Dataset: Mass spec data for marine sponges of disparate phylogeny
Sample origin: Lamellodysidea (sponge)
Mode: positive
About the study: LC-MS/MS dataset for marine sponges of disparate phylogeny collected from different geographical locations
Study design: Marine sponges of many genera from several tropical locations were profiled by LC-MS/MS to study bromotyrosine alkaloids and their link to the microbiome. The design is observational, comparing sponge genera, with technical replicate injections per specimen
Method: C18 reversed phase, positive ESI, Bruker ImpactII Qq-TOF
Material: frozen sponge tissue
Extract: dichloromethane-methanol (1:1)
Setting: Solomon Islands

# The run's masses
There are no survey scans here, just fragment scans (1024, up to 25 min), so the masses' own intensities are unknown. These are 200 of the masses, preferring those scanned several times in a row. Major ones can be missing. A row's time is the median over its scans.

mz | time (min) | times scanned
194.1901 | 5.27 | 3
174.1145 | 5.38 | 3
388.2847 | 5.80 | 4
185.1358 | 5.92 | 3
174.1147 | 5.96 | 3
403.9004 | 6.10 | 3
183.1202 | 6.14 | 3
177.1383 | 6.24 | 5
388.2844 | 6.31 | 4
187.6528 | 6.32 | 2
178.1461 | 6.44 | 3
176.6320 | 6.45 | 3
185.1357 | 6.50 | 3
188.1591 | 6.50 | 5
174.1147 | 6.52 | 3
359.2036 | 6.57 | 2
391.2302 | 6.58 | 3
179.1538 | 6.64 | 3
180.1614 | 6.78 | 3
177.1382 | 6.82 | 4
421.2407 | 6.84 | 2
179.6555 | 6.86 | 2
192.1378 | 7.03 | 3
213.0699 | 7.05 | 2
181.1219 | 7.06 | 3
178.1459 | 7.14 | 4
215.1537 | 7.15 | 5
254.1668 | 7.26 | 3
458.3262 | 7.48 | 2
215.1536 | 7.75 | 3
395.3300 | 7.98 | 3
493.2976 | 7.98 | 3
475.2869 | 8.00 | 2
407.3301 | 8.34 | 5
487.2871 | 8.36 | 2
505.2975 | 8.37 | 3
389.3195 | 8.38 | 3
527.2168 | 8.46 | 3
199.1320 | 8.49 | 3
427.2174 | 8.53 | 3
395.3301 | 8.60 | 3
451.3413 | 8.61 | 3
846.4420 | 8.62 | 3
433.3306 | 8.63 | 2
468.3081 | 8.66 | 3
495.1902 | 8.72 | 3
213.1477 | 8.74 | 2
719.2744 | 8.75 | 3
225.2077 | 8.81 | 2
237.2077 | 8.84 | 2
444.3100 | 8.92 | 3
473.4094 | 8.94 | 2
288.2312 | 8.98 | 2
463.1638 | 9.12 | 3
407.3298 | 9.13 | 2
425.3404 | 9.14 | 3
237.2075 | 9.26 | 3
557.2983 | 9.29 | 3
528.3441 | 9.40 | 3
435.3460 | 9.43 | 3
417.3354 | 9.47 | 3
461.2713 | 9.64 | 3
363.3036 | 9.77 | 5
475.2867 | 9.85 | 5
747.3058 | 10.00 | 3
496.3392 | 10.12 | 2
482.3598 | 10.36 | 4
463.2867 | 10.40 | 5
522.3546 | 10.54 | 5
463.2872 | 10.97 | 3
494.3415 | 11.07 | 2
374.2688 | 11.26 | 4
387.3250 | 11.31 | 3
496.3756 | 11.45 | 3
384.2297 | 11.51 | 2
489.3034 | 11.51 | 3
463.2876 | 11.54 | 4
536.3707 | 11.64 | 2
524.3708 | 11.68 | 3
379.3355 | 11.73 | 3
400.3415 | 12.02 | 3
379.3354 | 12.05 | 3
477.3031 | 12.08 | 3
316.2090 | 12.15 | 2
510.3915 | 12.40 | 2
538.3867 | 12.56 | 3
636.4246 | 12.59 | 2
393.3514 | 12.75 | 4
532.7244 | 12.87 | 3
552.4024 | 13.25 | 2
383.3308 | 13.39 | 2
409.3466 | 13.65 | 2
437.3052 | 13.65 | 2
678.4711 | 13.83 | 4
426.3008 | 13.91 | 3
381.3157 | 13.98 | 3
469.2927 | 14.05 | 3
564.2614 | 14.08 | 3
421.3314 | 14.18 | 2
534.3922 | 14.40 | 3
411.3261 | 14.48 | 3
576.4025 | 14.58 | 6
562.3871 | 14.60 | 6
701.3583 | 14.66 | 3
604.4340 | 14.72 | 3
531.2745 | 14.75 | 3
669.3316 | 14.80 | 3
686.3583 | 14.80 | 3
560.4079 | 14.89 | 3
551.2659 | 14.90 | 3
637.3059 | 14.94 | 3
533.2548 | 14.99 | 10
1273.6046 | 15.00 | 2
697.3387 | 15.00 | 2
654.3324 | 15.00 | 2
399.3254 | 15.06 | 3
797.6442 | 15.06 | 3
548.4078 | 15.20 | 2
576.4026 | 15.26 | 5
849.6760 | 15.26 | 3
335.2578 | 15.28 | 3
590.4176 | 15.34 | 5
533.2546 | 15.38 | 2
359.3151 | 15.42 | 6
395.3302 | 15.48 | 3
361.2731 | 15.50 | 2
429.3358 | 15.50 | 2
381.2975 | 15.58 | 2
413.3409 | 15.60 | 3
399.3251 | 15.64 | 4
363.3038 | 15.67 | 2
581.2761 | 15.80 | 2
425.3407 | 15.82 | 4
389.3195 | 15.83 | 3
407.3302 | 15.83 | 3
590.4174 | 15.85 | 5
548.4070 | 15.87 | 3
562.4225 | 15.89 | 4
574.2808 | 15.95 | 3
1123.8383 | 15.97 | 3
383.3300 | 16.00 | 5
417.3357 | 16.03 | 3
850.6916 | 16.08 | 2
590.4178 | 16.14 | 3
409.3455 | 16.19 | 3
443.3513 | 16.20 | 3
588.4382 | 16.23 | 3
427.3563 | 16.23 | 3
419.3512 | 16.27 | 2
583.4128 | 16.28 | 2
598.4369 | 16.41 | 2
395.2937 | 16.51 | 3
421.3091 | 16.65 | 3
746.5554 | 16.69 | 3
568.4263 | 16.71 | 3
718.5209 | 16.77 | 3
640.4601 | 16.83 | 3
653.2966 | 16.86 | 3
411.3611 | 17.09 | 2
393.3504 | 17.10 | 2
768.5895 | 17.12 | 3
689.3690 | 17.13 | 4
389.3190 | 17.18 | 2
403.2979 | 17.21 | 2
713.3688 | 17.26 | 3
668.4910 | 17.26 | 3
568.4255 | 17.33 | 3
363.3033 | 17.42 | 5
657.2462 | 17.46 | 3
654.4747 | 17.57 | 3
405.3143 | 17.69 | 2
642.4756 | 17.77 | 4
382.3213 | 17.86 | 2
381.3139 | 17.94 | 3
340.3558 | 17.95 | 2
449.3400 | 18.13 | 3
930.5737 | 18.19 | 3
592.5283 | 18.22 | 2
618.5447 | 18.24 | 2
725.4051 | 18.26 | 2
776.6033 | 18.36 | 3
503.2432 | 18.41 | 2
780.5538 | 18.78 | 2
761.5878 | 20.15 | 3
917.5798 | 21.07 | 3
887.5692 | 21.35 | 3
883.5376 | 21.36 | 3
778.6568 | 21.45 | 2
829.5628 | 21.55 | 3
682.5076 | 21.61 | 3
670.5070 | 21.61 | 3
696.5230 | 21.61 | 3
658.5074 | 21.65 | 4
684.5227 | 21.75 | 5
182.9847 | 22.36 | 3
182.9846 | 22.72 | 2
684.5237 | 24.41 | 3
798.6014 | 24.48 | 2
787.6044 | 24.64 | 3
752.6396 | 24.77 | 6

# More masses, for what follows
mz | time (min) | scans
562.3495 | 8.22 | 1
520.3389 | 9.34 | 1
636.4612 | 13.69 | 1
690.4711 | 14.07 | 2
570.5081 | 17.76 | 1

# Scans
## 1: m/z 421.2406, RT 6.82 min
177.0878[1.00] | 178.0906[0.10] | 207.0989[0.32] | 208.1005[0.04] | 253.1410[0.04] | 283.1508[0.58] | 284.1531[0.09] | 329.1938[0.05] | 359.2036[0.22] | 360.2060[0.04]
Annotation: [M+H]+ of C16H32N6O7, probably COCOCN(COC)c1nc(N(COC)COC)nc(N(COC)COC)n1.
Assigned peaks:
- m/z 207.0989 C8H11N6O+
- m/z 283.1508 C10H23N2O7+
- m/z 329.1938 C13H25N6O4+
- m/z 359.2036 C14H27N6O5+ (*CN(COC)c1nc(N(COC)COC)nc(N(COC)COC)n1)
Structure candidates for C16H32N6O7 [M+H]+, most likely first:
- COCOCN(COC)c1nc(N(COC)COC)nc(N(COC)COC)n1 (75%)
- none of these (25%)

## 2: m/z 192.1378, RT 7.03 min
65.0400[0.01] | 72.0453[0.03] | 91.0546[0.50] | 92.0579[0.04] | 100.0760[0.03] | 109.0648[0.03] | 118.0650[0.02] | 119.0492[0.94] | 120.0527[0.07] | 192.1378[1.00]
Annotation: C12H17NO, seen as [M+H]+. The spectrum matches DEET, CCN(CC)C(=O)c1cccc(C)c1 (MSI level 2).
Assigned peaks:
- m/z 72.0453 C3H6NO+
- m/z 91.0546 C7H7+ (*c1cccc(C)c1)
- m/z 100.0760 C5H10NO+ (*C(=O)N(CC)CC)
- m/z 109.0648 C7H9O+
- m/z 118.0650 C8H8N+
- m/z 119.0492 C8H7O+ (*C(=O)c1cccc(C)c1)
- m/z 192.1378 C12H18NO+ precursor

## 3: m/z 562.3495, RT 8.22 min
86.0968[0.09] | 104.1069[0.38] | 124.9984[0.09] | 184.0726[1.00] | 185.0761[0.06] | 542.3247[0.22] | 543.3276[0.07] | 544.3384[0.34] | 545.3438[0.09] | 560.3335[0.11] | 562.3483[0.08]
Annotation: Likely the lipid PC 20:2 (C28H52NO8P, [M+H]+).
Assigned peaks:
- m/z 86.0968 C5H12N+
- m/z 104.1069 C5H14NO+
- m/z 184.0726 C5H15NO4P+
- m/z 544.3384 C28H51NO7P+
- m/z 562.3483 C28H53NO8P+ precursor

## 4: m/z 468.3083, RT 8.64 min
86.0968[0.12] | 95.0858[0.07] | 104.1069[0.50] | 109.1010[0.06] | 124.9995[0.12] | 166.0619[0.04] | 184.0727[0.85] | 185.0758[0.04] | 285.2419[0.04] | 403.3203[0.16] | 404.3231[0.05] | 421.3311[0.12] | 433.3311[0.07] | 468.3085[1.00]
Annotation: Lipid: LPC 14:0 (C22H46NO7P, [M+H]+).
Assigned peaks:
- m/z 86.0968 C5H12N+
- m/z 95.0858 C7H11+
- m/z 104.1069 C5H14NO+
- m/z 109.1010 C8H13+
- m/z 124.9995 C2H6O4P+
- m/z 166.0619 C5H13NO3P+
- m/z 184.0727 C5H15NO4P+
- m/z 285.2419 C17H33O3+
- m/z 468.3085 C22H47NO7P+ precursor

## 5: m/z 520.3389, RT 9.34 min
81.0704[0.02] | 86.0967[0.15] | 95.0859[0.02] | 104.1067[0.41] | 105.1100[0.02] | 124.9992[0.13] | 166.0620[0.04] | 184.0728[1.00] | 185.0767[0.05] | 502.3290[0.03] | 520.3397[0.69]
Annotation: LPC 18:2, C26H50NO7P, [M+H]+; lysophosphatidylcholine by its class-specific fragments.
Assigned peaks:
- m/z 86.0967 C5H12N+
- m/z 104.1067 C5H14NO+
- m/z 124.9992 C2H6O4P+
- m/z 166.0620 C5H13NO3P+
- m/z 184.0728 C5H15NO4P+
- m/z 520.3397 C26H51NO7P+ precursor

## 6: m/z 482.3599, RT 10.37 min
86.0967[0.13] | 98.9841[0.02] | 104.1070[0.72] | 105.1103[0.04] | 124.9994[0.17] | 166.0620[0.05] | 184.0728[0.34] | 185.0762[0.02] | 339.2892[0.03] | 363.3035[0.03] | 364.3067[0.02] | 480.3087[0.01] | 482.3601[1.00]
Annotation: C24H52NO6P, seen as [M+H]+: LPC O-16:0.
Assigned peaks:
- m/z 86.0967 C5H12N+
- m/z 98.9841 H4O4P+
- m/z 104.1070 C5H14NO+
- m/z 124.9994 C2H6O4P+
- m/z 166.0620 C5H13NO3P+
- m/z 184.0728 C5H15NO4P+
- m/z 482.3601 C24H53NO6P+ precursor

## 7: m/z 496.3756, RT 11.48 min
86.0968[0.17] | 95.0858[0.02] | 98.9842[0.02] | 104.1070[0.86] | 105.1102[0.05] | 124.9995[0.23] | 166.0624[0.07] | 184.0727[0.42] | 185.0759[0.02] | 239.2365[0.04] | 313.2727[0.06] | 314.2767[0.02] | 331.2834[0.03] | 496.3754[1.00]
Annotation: Likely the lipid LPC O-17:0 (C25H54NO6P, [M+H]+).
Assigned peaks:
- m/z 86.0968 C5H12N+
- m/z 104.1070 C5H14NO+
- m/z 124.9995 C2H6O4P+
- m/z 166.0624 C5H13NO3P+
- m/z 184.0727 C5H15NO4P+
- m/z 239.2365 C16H31O+
- m/z 313.2727 C19H37O3+
- m/z 496.3754 C25H55NO6P+ precursor

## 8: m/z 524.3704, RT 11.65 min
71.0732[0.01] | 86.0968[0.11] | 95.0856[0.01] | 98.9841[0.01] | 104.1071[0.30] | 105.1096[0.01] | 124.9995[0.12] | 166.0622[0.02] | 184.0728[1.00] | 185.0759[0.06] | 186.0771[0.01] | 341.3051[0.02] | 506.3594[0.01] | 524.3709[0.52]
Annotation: Lipid: LPC 18:0 (C26H54NO7P, [M+H]+).
Assigned peaks:
- m/z 86.0968 C5H12N+
- m/z 104.1071 C5H14NO+
- m/z 124.9995 C2H6O4P+
- m/z 184.0728 C5H15NO4P+
- m/z 524.3709 C26H55NO7P+ precursor

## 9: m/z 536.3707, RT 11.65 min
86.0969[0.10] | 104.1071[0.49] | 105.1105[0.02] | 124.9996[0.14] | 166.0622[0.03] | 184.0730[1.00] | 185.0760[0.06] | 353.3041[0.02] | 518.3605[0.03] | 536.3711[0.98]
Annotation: Level 3: LPC 19:1 | C27H54NO7P | [M+H]+.
Assigned peaks:
- m/z 86.0969 C5H12N+
- m/z 104.1071 C5H14NO+
- m/z 124.9996 C2H6O4P+
- m/z 184.0730 C5H15NO4P+
- m/z 536.3711 C27H55NO7P+ precursor

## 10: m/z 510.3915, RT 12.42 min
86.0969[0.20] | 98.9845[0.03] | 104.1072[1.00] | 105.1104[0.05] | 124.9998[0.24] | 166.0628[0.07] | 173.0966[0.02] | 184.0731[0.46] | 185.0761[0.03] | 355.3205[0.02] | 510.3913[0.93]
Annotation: LPC O-18:0, C26H56NO6P, [M+H]+ (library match). (ether lysophosphatidylcholine).
Assigned peaks:
- m/z 86.0969 C5H12N+
- m/z 98.9845 H4O4P+
- m/z 104.1072 C5H14NO+
- m/z 124.9998 C2H6O4P+
- m/z 166.0628 C5H13NO3P+
- m/z 184.0731 C5H15NO4P+
- m/z 510.3913 C26H57NO6P+ precursor

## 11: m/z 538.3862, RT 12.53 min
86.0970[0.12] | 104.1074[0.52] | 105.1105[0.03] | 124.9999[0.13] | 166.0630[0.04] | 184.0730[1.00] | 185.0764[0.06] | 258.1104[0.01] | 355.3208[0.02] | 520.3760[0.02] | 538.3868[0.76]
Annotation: [M+H]+ of LPC 19:0, C27H56NO7P (rule-based lipid annotation).
Assigned peaks:
- m/z 86.0970 C5H12N+
- m/z 104.1074 C5H14NO+
- m/z 124.9999 C2H6O4P+
- m/z 184.0730 C5H15NO4P+
- m/z 538.3868 C27H57NO7P+ precursor

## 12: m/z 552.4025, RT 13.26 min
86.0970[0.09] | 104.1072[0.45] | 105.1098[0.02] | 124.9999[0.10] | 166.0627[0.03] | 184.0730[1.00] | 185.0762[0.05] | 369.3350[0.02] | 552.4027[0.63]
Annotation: lysophosphatidylcholine; LPC 20:0; C28H58NO7P; [M+H]+.
Assigned peaks:
- m/z 86.0970 C5H12N+
- m/z 104.1072 C5H14NO+
- m/z 124.9999 C2H6O4P+
- m/z 184.0730 C5H15NO4P+
- m/z 552.4027 C28H59NO7P+ precursor

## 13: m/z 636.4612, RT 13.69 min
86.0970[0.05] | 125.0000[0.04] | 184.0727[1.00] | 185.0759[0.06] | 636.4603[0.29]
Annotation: [M+H]+ of PC 25:0, C33H66NO8P.
Assigned peaks:
- m/z 86.0970 C5H12N+
- m/z 125.0000 C2H6O4P+
- m/z 184.0727 C5H15NO4P+
- m/z 636.4603 C33H67NO8P+ precursor

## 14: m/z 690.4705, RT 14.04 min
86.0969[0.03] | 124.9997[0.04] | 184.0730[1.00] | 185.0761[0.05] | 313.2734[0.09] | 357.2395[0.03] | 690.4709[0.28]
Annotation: Tentatively the lipid PC 28:2;O (C36H68NO9P, [M+H]+).
Assigned peaks:
- m/z 184.0730 C5H15NO4P+
- m/z 313.2734 C19H37O3+
- m/z 690.4709 C36H69NO9P+ precursor

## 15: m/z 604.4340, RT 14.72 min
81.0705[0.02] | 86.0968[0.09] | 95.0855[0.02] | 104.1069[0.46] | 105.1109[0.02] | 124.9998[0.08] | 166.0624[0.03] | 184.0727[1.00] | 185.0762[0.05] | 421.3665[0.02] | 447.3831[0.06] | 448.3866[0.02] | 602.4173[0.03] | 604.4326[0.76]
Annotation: LPC 24:2, C32H62NO7P, [M+H]+; lysophosphatidylcholine by its class-specific fragments.
Assigned peaks:
- m/z 86.0968 C5H12N+
- m/z 104.1069 C5H14NO+
- m/z 124.9998 C2H6O4P+
- m/z 184.0727 C5H15NO4P+
- m/z 447.3831 C29H51O3+
- m/z 604.4326 C32H63NO7P+ precursor

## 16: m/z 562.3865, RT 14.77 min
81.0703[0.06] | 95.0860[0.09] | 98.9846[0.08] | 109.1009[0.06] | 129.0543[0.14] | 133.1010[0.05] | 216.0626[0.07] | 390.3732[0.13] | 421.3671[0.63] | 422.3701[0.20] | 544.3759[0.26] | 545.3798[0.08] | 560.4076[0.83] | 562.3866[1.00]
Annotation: Lipid: LPE 24:2 (C29H56NO7P, [M+H]+).
Assigned peaks:
- m/z 81.0703 C6H9+
- m/z 95.0860 C7H11+
- m/z 98.9846 H4O4P+
- m/z 109.1009 C8H13+
- m/z 129.0543 C6H9O3+
- m/z 133.1010 C10H13+
- m/z 216.0626 C5H15NO6P+
- m/z 390.3732 C26H48NO+
- m/z 421.3671 C27H49O3+
- m/z 544.3759 C29H55NO6P+
- m/z 562.3866 C29H57NO7P+ precursor

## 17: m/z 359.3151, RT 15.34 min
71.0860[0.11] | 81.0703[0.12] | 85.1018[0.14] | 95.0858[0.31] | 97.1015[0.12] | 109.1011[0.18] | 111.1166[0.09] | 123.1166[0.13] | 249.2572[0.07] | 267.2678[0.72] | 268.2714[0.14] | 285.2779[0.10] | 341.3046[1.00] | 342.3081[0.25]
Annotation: [M+H]+ of C21H42O4. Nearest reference: MG 18:0; the fit is partial. Class: monoacylglycerol.
Assigned peaks:
- m/z 71.0860 C5H11+
- m/z 81.0703 C6H9+
- m/z 85.1018 C6H13+
- m/z 95.0858 C7H11+
- m/z 97.1015 C7H13+
- m/z 109.1011 C8H13+
- m/z 111.1166 C8H15+
- m/z 123.1166 C9H15+
- m/z 249.2572 C18H33+
- m/z 267.2678 C18H35O+
- m/z 285.2779 C18H37O2+
- m/z 341.3046 C21H41O3+

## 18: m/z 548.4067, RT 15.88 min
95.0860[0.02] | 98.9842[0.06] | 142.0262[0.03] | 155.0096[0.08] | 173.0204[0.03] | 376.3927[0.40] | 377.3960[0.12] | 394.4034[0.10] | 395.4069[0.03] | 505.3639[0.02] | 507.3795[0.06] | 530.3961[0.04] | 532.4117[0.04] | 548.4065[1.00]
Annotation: Likely the lipid LPE O-24:2 (C29H58NO6P, [M+H]+).
Assigned peaks:
- m/z 95.0860 C7H11+
- m/z 98.9842 H4O4P+
- m/z 142.0262 C2H9NO4P+
- m/z 155.0096 C3H8O5P+
- m/z 173.0204 C3H10O6P+
- m/z 376.3927 C26H50N+
- m/z 394.4034 C26H52NO+
- m/z 505.3639 C27H54O6P+
- m/z 507.3795 C27H56O6P+
- m/z 530.3961 C29H57NO5P+
- m/z 548.4065 C29H59NO6P+ precursor

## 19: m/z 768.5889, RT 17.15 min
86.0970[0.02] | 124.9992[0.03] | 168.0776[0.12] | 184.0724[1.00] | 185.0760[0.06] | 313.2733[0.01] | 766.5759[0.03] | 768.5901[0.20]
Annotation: ether phosphatidylcholine; PC O-36:4; C44H82NO7P; [M+H]+. Sum composition; the individual chains are not resolved.
Assigned peaks:
- m/z 168.0776 C5H15NO3P+
- m/z 184.0724 C5H15NO4P+
- m/z 768.5901 C44H83NO7P+ precursor

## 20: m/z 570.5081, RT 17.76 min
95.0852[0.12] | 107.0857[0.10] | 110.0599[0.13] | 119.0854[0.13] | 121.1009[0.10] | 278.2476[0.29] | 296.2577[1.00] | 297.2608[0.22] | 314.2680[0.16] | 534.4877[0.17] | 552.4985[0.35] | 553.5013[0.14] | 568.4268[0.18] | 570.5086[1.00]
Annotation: Tentatively the lipid Cer 34:1;O4 (C34H67NO5, [M+H]+).
Assigned peaks:
- m/z 95.0852 C7H11+
- m/z 107.0857 C8H11+
- m/z 110.0599 C6H8NO+
- m/z 119.0854 C9H11+
- m/z 121.1009 C9H13+
- m/z 278.2476 C18H32NO+
- m/z 296.2577 C18H34NO2+
- m/z 314.2680 C18H36NO3+
- m/z 534.4877 C34H64NO3+
- m/z 552.4985 C34H66NO4+
- m/z 570.5086 C34H68NO5+ precursor

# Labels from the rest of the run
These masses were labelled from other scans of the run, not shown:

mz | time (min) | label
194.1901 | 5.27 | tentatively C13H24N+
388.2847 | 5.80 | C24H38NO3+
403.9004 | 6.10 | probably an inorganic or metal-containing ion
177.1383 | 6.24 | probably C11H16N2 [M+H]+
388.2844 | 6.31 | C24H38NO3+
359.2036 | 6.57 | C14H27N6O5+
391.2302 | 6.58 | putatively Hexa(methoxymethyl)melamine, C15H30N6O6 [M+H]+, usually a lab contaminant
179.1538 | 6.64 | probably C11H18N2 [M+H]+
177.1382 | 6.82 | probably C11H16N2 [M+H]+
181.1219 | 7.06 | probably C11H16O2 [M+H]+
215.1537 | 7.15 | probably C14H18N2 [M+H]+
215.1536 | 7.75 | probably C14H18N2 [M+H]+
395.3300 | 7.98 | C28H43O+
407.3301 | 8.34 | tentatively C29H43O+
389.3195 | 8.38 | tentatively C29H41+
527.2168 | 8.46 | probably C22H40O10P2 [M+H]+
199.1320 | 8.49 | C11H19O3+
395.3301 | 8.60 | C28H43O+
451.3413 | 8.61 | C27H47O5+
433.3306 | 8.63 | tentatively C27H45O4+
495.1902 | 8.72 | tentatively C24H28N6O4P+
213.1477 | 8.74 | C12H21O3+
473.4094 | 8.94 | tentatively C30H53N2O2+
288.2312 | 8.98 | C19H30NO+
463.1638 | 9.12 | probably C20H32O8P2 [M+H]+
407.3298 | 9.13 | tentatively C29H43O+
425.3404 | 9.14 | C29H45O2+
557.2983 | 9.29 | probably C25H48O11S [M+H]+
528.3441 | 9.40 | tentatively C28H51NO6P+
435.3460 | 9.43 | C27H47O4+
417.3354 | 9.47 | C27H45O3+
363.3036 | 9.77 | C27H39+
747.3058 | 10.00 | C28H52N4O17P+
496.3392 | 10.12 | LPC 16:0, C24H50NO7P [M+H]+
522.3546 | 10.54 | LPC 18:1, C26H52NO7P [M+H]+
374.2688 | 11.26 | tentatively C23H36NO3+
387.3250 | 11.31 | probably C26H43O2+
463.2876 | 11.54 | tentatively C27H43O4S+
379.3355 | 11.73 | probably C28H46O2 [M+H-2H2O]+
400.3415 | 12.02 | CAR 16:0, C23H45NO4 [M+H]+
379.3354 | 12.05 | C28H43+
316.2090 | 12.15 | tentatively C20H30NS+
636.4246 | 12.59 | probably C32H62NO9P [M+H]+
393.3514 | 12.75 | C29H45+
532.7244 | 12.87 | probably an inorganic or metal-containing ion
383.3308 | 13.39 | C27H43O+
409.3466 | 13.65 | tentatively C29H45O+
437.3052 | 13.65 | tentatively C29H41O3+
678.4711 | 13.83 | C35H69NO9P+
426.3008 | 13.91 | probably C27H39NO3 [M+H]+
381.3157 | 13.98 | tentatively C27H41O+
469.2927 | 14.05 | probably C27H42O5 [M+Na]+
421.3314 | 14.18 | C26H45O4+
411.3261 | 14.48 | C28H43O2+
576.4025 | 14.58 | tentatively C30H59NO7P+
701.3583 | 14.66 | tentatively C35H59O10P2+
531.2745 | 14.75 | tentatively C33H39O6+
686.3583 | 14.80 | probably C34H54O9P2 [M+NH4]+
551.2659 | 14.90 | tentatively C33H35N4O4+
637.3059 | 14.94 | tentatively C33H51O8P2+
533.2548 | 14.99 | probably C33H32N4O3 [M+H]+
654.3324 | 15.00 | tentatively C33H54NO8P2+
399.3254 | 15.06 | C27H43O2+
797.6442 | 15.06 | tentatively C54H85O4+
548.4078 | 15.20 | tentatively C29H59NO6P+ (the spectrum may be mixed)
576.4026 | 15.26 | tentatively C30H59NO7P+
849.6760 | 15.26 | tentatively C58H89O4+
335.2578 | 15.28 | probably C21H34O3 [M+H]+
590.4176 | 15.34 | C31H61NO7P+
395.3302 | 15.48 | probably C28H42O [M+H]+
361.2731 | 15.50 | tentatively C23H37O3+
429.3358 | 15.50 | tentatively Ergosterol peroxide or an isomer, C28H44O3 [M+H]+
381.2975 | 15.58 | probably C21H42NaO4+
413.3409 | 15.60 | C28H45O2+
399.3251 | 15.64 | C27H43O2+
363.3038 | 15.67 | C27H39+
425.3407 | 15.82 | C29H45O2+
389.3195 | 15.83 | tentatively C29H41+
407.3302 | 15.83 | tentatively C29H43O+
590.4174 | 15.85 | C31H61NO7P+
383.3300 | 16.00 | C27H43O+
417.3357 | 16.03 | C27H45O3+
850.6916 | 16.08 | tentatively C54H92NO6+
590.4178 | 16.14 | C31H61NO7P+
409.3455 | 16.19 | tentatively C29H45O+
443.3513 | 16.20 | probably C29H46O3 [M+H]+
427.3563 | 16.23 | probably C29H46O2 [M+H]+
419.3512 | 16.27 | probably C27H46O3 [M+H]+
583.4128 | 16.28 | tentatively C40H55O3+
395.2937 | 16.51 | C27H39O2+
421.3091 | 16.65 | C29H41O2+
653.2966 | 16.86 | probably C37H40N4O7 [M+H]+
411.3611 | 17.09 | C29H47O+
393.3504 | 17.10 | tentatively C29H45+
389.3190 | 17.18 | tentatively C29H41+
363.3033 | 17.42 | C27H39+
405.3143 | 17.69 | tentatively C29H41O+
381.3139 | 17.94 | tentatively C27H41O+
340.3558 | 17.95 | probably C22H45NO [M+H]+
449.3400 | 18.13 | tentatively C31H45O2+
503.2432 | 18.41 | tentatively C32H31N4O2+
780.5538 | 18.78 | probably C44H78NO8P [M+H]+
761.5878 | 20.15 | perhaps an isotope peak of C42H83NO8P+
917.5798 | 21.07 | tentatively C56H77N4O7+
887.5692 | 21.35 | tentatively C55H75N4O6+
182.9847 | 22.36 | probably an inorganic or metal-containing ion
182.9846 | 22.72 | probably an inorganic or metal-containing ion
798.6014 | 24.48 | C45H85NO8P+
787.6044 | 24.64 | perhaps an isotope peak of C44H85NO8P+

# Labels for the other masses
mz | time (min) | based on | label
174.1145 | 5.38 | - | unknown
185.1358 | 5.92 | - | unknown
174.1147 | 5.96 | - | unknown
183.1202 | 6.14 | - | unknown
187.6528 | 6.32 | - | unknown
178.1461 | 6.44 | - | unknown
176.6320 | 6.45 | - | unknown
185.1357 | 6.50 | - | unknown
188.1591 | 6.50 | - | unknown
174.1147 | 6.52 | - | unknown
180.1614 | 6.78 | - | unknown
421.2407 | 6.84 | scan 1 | likely COCOCN(COC)c1nc(N(COC)COC)nc(N(COC)COC)n1, C16H32N6O7 [M+H]+, usually a lab contaminant
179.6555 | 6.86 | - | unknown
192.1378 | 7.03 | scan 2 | putatively DEET, C12H17NO [M+H]+
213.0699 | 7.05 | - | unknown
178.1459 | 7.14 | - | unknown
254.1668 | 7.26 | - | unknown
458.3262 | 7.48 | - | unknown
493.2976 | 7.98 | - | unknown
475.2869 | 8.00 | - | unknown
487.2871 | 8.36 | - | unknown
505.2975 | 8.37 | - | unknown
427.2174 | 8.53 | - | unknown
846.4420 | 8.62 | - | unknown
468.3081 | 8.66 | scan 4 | LPC 14:0, C22H46NO7P [M+H]+
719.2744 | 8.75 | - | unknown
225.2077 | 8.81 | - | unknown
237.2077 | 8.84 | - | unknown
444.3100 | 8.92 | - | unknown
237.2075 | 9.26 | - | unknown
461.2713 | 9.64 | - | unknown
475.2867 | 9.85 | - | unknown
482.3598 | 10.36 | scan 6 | putatively LPC O-16:0, C24H52NO6P [M+H]+
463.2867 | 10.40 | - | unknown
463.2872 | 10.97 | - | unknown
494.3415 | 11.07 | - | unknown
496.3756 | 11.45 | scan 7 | likely LPC O-17:0, C25H54NO6P [M+H]+
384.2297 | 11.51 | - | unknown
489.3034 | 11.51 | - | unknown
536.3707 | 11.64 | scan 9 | LPC 19:1, C27H54NO7P [M+H]+
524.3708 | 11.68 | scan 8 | LPC 18:0, C26H54NO7P [M+H]+
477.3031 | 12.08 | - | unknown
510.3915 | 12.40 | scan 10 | putatively LPC O-18:0, C26H56NO6P [M+H]+
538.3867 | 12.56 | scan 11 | LPC 19:0, C27H56NO7P [M+H]+
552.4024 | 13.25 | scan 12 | LPC 20:0, C28H58NO7P [M+H]+
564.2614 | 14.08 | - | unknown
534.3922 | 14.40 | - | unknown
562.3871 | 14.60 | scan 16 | LPE 24:2, C29H56NO7P [M+H]+
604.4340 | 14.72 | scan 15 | LPC 24:2, C32H62NO7P [M+H]+
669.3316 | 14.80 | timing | probably [M+H]+ of the molecule that gives 686.3583 (C34H54O9P2)
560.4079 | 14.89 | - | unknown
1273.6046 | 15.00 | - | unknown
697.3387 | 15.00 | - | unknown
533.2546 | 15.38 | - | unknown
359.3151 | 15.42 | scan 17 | tentatively MG 18:0 or an isomer, C21H42O4 [M+H]+
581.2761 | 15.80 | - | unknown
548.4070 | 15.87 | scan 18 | likely LPE O-24:2, C29H58NO6P [M+H]+
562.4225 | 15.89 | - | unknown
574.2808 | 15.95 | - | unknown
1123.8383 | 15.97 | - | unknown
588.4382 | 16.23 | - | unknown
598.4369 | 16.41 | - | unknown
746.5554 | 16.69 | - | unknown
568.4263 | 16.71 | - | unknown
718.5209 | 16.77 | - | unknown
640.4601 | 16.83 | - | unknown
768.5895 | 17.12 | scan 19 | PC O-36:4, C44H82NO7P [M+H]+
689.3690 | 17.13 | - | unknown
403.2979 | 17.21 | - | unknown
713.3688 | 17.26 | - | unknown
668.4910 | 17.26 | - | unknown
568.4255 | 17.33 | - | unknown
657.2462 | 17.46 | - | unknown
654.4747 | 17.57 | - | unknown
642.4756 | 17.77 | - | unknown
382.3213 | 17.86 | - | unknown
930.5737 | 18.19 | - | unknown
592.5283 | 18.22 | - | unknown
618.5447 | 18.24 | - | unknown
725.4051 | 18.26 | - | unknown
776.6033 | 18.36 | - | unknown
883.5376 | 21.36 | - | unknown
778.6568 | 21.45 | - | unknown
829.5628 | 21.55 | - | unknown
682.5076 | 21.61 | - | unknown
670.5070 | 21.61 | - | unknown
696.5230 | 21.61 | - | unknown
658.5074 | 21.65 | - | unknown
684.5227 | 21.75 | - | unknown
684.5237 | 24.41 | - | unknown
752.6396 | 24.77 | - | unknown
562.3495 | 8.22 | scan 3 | likely PC 20:2, C28H52NO8P [M+H]+
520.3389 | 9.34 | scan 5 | LPC 18:2, C26H50NO7P [M+H]+
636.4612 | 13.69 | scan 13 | PC 25:0, C33H66NO8P [M+H]+
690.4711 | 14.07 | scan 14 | tentatively PC 28:2;O, C36H68NO9P [M+H]+
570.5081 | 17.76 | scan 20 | tentatively Cer 34:1;O4, C34H67NO5 [M+H]+

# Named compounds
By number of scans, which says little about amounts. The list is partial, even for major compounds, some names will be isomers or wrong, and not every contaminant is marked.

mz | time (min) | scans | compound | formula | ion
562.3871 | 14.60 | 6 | LPE 24:2 | C29H56NO7P | [M+H]+
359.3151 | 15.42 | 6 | tentatively MG 18:0 or an isomer | C21H42O4 | [M+H]+
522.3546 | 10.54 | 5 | LPC 18:1 | C26H52NO7P | [M+H]+
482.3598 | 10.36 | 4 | putatively LPC O-16:0 | C24H52NO6P | [M+H]+
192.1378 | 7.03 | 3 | putatively DEET | C12H17NO | [M+H]+
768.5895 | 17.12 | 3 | PC O-36:4 | C44H82NO7P | [M+H]+
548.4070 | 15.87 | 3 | likely LPE O-24:2 | C29H58NO6P | [M+H]+
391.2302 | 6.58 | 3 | putatively Hexa(methoxymethyl)melamine, usually a lab contaminant | C15H30N6O6 | [M+H]+
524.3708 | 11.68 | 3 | LPC 18:0 | C26H54NO7P | [M+H]+
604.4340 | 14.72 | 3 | LPC 24:2 | C32H62NO7P | [M+H]+
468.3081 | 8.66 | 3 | LPC 14:0 | C22H46NO7P | [M+H]+
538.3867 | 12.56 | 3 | LPC 19:0 | C27H56NO7P | [M+H]+
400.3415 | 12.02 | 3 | CAR 16:0 | C23H45NO4 | [M+H]+
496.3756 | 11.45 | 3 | likely LPC O-17:0 | C25H54NO6P | [M+H]+
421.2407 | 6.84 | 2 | likely COCOCN(COC)c1nc(N(COC)COC)nc(N(COC)COC)n1, usually a lab contaminant | C16H32N6O7 | [M+H]+
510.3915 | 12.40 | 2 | putatively LPC O-18:0 | C26H56NO6P | [M+H]+
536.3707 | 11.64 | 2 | LPC 19:1 | C27H54NO7P | [M+H]+
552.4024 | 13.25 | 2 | LPC 20:0 | C28H58NO7P | [M+H]+
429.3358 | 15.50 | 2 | tentatively Ergosterol peroxide or an isomer | C28H44O3 | [M+H]+
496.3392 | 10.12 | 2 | LPC 16:0 | C24H50NO7P | [M+H]+
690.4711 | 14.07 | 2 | tentatively PC 28:2;O | C36H68NO9P | [M+H]+
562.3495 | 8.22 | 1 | likely PC 20:2 | C28H52NO8P | [M+H]+
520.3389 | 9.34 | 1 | LPC 18:2 | C26H50NO7P | [M+H]+
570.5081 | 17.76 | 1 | tentatively Cer 34:1;O4 | C34H67NO5 | [M+H]+
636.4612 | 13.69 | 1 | PC 25:0 | C33H66NO8P | [M+H]+